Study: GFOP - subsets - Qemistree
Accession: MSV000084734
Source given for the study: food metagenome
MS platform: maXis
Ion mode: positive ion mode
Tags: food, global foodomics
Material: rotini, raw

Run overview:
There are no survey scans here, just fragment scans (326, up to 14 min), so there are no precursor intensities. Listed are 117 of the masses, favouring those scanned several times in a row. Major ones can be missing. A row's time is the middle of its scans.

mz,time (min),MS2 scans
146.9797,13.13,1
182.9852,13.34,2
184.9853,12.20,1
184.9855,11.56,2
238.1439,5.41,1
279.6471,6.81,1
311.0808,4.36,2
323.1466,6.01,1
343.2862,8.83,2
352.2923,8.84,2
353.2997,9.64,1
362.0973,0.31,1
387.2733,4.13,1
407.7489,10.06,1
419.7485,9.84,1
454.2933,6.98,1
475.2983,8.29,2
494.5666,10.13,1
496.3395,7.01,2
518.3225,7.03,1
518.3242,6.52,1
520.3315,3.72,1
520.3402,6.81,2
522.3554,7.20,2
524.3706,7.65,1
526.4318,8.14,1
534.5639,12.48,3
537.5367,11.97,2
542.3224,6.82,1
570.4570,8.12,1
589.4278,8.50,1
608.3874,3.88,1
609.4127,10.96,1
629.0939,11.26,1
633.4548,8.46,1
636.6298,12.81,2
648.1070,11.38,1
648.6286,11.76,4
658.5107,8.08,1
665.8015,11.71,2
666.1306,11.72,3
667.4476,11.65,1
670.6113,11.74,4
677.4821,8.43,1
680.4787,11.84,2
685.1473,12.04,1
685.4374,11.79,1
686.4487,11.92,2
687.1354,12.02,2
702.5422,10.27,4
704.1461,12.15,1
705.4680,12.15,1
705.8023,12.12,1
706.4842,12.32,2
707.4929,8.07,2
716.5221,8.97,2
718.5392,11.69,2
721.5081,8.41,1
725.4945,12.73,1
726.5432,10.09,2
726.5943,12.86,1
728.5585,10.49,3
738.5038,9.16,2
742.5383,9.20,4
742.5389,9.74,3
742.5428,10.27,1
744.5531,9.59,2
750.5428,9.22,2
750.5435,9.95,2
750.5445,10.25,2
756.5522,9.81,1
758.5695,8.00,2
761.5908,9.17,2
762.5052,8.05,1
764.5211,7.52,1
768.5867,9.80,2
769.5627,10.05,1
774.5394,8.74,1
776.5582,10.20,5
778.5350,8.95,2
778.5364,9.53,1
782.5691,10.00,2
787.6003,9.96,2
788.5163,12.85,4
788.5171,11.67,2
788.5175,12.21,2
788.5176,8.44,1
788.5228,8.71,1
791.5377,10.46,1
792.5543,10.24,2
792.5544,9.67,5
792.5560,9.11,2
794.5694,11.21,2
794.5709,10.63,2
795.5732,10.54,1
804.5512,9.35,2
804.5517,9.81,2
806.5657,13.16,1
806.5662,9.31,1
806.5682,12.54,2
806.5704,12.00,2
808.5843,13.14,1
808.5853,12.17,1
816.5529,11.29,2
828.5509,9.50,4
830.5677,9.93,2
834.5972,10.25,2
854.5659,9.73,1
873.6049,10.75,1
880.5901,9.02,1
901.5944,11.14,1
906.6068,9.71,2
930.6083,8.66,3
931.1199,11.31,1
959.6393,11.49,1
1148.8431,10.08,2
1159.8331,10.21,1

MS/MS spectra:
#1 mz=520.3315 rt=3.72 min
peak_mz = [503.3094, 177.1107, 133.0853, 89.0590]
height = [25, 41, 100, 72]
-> [M+NH4]+ of C22H46O12: undecaethylene glycol, OCCOCCOCCOCCOCCOCCOCCOCCOCCOCCOCCO.
Fragment ions:
- 133.0853 = C6H13O3+ (*CCOCCOCCO)
- 89.0590 = C4H9O2+ (*CCOCCO)
Possible structures for C22H46O12 [M+NH4]+ (probability):
- undecaethylene glycol, OCCOCCOCCOCCOCCOCCOCCOCCOCCOCCOCCO: 0.95
- something else: 0.05

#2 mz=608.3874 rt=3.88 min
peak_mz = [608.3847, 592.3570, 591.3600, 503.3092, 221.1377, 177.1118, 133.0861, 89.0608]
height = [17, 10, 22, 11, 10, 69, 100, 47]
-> Likely HO-PEG13-OH, OCCOCCOCCOCCOCCOCCOCCOCCOCCOCCOCCOCCOCCO (C26H54O14, [M+NH4]+). Class: Organooxygen compounds.
Fragment ions:
- 608.3847 = precursor
- 592.3570 = C25H54NO14+
- 591.3600 = C26H55O14+
- 503.3092 = C25H45NO9+•
- 221.1377 = C10H21O5+ (*CCOCCOCCOCCOCCO)
- 177.1118 = C8H17O4+ (*CCOCCOCCOCCO)
- 133.0861 = C6H13O3+ (*CCOCCOCCO)
Possible structures for C26H54O14 [M+NH4]+ (probability):
- HO-PEG13-OH, OCCOCCOCCOCCOCCOCCOCCOCCOCCOCCOCCOCCOCCO: 0.83
- something else: 0.17

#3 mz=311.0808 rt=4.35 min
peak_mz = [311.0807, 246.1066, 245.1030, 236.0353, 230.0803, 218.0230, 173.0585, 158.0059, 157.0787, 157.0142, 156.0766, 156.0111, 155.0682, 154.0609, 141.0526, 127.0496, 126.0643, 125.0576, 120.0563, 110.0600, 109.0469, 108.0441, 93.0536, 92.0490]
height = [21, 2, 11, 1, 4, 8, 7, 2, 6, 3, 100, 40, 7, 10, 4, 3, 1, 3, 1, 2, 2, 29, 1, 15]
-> Likely Sulfadimethoxine, COc1cc(NS(=O)(=O)c2ccc(N)cc2)nc(OC)n1 (C12H14N4O4S, [M+H]+). Class: Benzene and substituted derivatives.
Fragment ions:
- 311.0807 = precursor
- 245.1030 = C12H13N4O2+
- 218.0230 = C6H8N3O4S+ (*S(=O)(=O)Nc1cc(OC)nc(OC)n1)
- 156.0766 = C6H10N3O2+ (*Nc1cc(OC)nc(OC)n1)
- 156.0111 = C6H6NO2S+ (*S(=O)(=O)c1ccc(N)cc1)
- 154.0609 = C6H8N3O2+ (*Nc1cc(OC)nc(OC)n1)
- 108.0441 = C6H6NO+
- 92.0490 = C6H6N+ (*c1ccc(N)cc1)
Possible structures for C12H14N4O4S [M+H]+ (probability):
- Sulfadimethoxine, COc1cc(NS(=O)(=O)c2ccc(N)cc2)nc(OC)n1: 0.79
- sulphamoprine, COc1cc(OC)nc(NS(=O)(=O)c2ccc(N)cc2)n1: 0.09
- Sulfadoxine, COc1ncnc(NS(=O)(=O)c2ccc(N)cc2)c1OC: 0.05
- something else: 0.07

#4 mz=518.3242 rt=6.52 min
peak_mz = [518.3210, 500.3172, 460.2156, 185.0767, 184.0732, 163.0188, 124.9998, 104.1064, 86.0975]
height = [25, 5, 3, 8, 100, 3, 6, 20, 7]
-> LPC 18:3, C26H48NO7P, [M+H]+; lysophosphatidylcholine by its class-specific fragments. Double-bond position and branching are not determined.
Fragment ions:
- 518.3210 = precursor
- 124.9998 = C2H6O4P+
- 104.1064 = C5H14NO+

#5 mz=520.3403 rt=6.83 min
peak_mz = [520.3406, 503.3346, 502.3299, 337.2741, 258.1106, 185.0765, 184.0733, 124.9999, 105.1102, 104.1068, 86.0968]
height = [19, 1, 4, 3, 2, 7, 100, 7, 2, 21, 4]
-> [M+H]+ of LPC 18:2, C26H50NO7P (rule-based lipid annotation).
Fragment ions:
- 520.3406 = precursor
- 502.3299 = C26H49NO6P+
- 124.9999 = C2H6O4P+
- 104.1068 = C5H14NO+

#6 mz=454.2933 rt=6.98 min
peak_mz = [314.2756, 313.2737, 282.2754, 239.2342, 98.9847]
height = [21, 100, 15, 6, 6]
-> Lipid: LPE 16:0 (C21H44NO7P, [M+H]+).
Fragment ions:
- 313.2737 = C19H37O3+
- 98.9847 = H4O4P+

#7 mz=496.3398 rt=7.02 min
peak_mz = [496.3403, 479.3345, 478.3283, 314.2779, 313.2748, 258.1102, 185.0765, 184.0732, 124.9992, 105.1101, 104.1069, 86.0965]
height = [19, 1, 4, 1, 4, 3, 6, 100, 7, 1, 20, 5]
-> Fragments are those of a lysophosphatidylcholine. Mass fits LPC 16:0, C24H50NO7P, as [M+H]+. The spectrum gives chain length, not branching or attachment site.
Fragment ions:
- 496.3403 = precursor
- 478.3283 = C24H49NO6P+
- 313.2748 = C19H37O3+
- 124.9992 = C2H6O4P+
- 104.1069 = C5H14NO+
- 86.0965 = C5H12N+

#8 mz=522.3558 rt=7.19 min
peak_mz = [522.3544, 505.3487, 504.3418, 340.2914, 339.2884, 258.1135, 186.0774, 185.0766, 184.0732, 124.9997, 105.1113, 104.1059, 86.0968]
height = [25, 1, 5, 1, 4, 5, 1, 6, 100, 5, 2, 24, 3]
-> lysophosphatidylcholine; LPC 18:1; C26H52NO7P; [M+H]+.
Fragment ions:
- 522.3544 = precursor
- 339.2884 = C21H39O3+
- 124.9997 = C2H6O4P+

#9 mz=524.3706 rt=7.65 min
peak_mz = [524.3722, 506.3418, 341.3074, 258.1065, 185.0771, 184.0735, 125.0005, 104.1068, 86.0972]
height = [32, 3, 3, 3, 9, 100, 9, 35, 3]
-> Fragments are those of a lysophosphatidylcholine. Mass fits LPC 18:0, C26H54NO7P, as [M+H]+.
Fragment ions:
- 524.3722 = precursor
- 125.0005 = C2H6O4P+
- 104.1068 = C5H14NO+

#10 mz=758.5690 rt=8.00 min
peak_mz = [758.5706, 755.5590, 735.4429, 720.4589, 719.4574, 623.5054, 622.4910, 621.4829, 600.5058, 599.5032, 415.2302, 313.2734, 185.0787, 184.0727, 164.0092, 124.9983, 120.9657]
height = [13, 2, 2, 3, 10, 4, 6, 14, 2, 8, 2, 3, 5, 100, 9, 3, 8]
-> phosphatidylcholine; PC 34:2; C42H80NO8P; [M+H]+.
Fragment ions:
- 758.5706 = precursor
- 621.4829 = C34H70O7P+
- 599.5032 = C39H67O4+

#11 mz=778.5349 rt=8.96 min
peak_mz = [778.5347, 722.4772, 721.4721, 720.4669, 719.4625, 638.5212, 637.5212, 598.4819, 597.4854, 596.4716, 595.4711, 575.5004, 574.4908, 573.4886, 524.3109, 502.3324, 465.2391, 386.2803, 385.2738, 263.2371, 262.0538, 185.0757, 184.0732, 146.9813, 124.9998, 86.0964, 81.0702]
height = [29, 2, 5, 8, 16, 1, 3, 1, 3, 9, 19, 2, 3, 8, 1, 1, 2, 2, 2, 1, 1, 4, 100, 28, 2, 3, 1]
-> Lipid PC 36:6 (C44H76NO8P, [M+H]+); chains and positions are not fixed.
Fragment ions:
- 719.4625 = C41H68O8P+
- 573.4886 = C37H65O4+

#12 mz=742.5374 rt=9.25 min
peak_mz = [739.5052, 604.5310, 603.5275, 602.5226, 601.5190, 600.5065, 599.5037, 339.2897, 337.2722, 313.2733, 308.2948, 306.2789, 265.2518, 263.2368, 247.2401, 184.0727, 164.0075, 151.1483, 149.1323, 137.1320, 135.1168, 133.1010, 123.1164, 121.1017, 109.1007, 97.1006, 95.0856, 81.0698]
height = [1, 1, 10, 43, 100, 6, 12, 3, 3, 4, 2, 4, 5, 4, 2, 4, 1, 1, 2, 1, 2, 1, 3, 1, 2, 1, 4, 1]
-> phosphatidylethanolamine; PE 36:3; C41H76NO8P; [M+H]+.
Fragment ions:
- 601.5190 = C39H69O4+
- 599.5037 = C39H67O4+
- 306.2789 = C20H36NO+
- 265.2518 = C18H33O+
- 263.2368 = C18H31O+

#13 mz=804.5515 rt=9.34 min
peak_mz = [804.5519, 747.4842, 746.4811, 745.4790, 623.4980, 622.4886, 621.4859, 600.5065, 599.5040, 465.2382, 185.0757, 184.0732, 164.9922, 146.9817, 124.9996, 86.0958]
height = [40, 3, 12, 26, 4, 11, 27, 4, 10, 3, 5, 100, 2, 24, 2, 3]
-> Lipid PC 38:7 (C46H78NO8P, [M+H]+); chains and positions are not fixed.
Fragment ions:
- 804.5519 = precursor
- 745.4790 = C43H70O8P+
- 599.5040 = C39H67O4+

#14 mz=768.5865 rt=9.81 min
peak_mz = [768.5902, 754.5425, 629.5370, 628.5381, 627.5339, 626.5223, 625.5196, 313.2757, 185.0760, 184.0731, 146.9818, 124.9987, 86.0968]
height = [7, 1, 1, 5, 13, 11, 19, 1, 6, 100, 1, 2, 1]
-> ether phosphatidylcholine; PC O-36:4; C44H82NO7P; [M+H]+.
Fragment ions:
- 768.5902 = precursor
- 627.5339 = C41H71O4+

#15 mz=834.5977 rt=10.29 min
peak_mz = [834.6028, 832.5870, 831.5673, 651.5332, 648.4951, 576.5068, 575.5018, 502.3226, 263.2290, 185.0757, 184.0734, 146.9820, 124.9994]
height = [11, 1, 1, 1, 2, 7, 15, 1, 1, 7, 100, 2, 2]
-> [M+H]+ of PC 40:6, C48H84NO8P (rule-based lipid annotation).
Fragment ions:
- 834.6028 = precursor
- 575.5018 = C37H67O4+

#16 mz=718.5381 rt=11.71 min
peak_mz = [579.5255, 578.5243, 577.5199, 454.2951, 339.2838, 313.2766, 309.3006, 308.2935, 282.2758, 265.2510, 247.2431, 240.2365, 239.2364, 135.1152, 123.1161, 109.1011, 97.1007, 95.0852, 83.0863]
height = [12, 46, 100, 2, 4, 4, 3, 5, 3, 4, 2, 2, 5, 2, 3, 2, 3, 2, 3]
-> phosphatidylethanolamine; PE 34:1; C39H76NO8P; [M+H]+.
Fragment ions:
- 577.5199 = C37H69O4+
- 308.2935 = C20H38NO+
- 239.2364 = C16H31O+

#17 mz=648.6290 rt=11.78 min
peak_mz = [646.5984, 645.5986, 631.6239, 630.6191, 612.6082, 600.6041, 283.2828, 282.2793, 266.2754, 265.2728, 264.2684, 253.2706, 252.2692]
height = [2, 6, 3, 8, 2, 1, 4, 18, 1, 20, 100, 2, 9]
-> ceramide; Cer 18:1;O2/24:1; C42H81NO3; [M+H]+.
Fragment ions:
- 630.6191 = C42H80NO2+
- 282.2793 = C18H36NO+
- 264.2684 = C18H34N+
- 252.2692 = C17H34N+

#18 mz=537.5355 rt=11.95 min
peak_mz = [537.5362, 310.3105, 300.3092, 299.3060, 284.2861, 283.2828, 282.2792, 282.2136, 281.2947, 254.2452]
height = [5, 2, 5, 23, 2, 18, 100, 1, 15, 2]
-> [M+H]+ of C34H68N2O2; a weak lead is N-[2-(hexadecanoylamino)ethyl]hexadecanamide, CCCCCCCCCCCCCCCC(=O)NCCNC(=O)CCCCCCCCCCCCCCC or something close to it.
Fragment ions:
- 537.5362 = precursor
- 299.3060 = C18H39N2O+
- 282.2792 = C18H36NO+
- 281.2947 = C18H37N2+

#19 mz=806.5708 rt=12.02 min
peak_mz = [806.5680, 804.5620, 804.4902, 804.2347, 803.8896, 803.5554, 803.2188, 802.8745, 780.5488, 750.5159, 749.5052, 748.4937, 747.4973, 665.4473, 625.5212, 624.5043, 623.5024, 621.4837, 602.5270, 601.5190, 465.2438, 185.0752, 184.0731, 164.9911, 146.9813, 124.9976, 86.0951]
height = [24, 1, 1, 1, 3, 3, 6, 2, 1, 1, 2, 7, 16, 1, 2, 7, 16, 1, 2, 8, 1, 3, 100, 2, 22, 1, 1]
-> Ion C46H81NO8P+, likely [M+H]+ of C46H80NO8P; structure open.
Fragment ions:
- 748.4937 = C42H71NO8P+
- 747.4973 = C43H72O8P+
- 601.5190 = C39H69O4+

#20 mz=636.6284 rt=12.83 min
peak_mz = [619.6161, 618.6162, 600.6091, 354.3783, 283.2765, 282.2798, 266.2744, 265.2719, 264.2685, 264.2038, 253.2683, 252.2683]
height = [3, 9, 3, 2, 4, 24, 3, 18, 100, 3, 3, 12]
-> ceramide; Cer 18:1;O2/23:0; C41H81NO3; [M+H]+.
Fragment ions:
- 618.6162 = C41H80NO2+
- 282.2798 = C18H36NO+
- 264.2685 = C18H34N+
- 252.2683 = C17H34N+

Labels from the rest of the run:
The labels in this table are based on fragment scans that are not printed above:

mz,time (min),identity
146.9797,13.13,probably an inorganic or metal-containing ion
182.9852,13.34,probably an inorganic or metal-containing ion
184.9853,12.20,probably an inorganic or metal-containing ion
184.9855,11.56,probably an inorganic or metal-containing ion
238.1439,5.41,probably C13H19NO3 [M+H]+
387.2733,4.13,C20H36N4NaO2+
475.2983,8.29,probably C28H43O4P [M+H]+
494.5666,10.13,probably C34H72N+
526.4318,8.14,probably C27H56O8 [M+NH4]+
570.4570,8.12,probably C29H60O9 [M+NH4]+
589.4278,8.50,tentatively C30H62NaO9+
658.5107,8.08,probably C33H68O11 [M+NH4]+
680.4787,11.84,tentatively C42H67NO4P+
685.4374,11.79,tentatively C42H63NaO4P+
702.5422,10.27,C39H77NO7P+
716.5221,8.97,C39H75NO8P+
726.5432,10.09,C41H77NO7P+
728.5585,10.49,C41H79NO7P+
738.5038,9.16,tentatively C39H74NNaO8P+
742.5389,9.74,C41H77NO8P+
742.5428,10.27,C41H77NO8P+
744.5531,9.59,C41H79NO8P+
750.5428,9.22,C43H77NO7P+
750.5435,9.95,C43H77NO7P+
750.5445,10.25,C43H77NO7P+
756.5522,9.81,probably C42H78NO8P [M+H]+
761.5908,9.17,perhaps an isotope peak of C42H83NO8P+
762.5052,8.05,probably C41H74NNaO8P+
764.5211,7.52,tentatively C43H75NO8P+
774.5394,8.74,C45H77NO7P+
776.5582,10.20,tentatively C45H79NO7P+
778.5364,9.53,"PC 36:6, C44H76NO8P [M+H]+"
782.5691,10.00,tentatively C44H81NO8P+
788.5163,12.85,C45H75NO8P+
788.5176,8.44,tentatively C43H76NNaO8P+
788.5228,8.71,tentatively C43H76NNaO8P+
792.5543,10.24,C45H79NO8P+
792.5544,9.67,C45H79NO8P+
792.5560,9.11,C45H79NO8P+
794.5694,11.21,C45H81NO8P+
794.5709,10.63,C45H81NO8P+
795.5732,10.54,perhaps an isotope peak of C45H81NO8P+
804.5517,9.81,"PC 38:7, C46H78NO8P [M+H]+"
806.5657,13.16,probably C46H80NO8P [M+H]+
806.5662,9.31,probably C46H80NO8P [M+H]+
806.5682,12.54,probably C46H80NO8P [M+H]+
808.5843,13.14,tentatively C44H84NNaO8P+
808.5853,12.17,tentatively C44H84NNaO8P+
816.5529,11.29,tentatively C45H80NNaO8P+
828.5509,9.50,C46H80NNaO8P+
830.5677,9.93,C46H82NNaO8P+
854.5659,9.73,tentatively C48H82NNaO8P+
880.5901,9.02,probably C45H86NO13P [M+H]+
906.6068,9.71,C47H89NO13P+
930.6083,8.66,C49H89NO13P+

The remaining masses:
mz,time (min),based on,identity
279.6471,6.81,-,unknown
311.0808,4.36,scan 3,"likely Sulfadimethoxine, C12H14N4O4S [M+H]+, often an added standard"
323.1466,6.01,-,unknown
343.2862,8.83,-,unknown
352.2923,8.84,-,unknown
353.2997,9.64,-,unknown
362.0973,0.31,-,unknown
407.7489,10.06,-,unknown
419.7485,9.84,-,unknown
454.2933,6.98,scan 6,"LPE 16:0, C21H44NO7P [M+H]+"
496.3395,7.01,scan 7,"LPC 16:0, C24H50NO7P [M+H]+"
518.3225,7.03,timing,probably [M+Na]+ of the molecule that gives 496.3395 (LPC 16:0)
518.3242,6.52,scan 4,"LPC 18:3, C26H48NO7P [M+H]+"
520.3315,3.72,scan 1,"undecaethylene glycol, C22H46O12 [M+NH4]+, usually a lab contaminant"
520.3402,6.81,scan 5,"LPC 18:2, C26H50NO7P [M+H]+"
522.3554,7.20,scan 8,"LPC 18:1, C26H52NO7P [M+H]+"
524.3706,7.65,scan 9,"LPC 18:0, C26H54NO7P [M+H]+"
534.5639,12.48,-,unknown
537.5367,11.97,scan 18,"tentatively N-[2-(hexadecanoylamino)ethyl]hexadecanamide or an isomer, C34H68N2O2 [M+H]+, usually a lab contaminant"
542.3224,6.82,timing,probably [M+Na]+ of the molecule that gives 520.3402 (LPC 18:2)
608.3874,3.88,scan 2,"likely HO-PEG13-OH, C26H54O14 [M+NH4]+, usually a lab contaminant"
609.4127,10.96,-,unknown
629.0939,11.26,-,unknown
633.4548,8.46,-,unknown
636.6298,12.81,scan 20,"Cer 18:1;O2/23:0, C41H81NO3 [M+H]+"
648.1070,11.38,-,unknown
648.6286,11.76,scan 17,"Cer 18:1;O2/24:1, C42H81NO3 [M+H]+"
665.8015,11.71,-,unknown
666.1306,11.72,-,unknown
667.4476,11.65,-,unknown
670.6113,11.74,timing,probably [M+Na]+ of the molecule that gives 648.6286 (Cer 18:1;O2/24:1)
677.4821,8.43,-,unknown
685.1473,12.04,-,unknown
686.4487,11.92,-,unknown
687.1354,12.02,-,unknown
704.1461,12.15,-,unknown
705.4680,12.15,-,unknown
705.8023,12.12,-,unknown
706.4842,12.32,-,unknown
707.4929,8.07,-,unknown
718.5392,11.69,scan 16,"PE 34:1, C39H76NO8P [M+H]+"
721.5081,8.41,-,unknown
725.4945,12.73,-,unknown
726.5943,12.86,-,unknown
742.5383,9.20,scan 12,"PE 36:3, C41H76NO8P [M+H]+"
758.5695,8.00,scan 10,"PC 34:2, C42H80NO8P [M+H]+"
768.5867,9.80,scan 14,"PC O-36:4, C44H82NO7P [M+H]+"
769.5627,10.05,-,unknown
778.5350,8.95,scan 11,"PC 36:6, C44H76NO8P [M+H]+"
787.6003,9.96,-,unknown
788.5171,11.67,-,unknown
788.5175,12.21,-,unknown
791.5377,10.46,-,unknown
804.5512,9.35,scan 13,"PC 38:7, C46H78NO8P [M+H]+"
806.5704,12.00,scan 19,probably C46H80NO8P [M+H]+
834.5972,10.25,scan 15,"PC 40:6, C48H84NO8P [M+H]+"
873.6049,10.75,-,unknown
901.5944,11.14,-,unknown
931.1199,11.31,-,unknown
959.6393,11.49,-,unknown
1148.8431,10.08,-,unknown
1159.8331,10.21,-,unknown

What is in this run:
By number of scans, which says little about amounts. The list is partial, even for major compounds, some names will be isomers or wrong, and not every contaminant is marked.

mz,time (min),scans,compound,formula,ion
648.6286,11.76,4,Cer 18:1;O2/24:1,C42H81NO3,[M+H]+
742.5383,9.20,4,PE 36:3,C41H76NO8P,[M+H]+
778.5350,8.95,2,PC 36:6,C44H76NO8P,[M+H]+
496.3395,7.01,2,LPC 16:0,C24H50NO7P,[M+H]+
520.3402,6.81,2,LPC 18:2,C26H50NO7P,[M+H]+
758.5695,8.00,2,PC 34:2,C42H80NO8P,[M+H]+
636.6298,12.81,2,Cer 18:1;O2/23:0,C41H81NO3,[M+H]+
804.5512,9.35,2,PC 38:7,C46H78NO8P,[M+H]+
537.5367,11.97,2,"tentatively N-[2-(hexadecanoylamino)ethyl]hexadecanamide or an isomer, usually a lab contaminant",C34H68N2O2,[M+H]+
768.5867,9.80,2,PC O-36:4,C44H82NO7P,[M+H]+
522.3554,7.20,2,LPC 18:1,C26H52NO7P,[M+H]+
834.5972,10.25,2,PC 40:6,C48H84NO8P,[M+H]+
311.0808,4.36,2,"likely Sulfadimethoxine, often an added standard",C12H14N4O4S,[M+H]+
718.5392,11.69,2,PE 34:1,C39H76NO8P,[M+H]+
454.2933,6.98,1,LPE 16:0,C21H44NO7P,[M+H]+
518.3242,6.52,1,LPC 18:3,C26H48NO7P,[M+H]+
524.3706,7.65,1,LPC 18:0,C26H54NO7P,[M+H]+
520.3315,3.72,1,"undecaethylene glycol, usually a lab contaminant",C22H46O12,[M+NH4]+
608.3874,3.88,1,"likely HO-PEG13-OH, usually a lab contaminant",C26H54O14,[M+NH4]+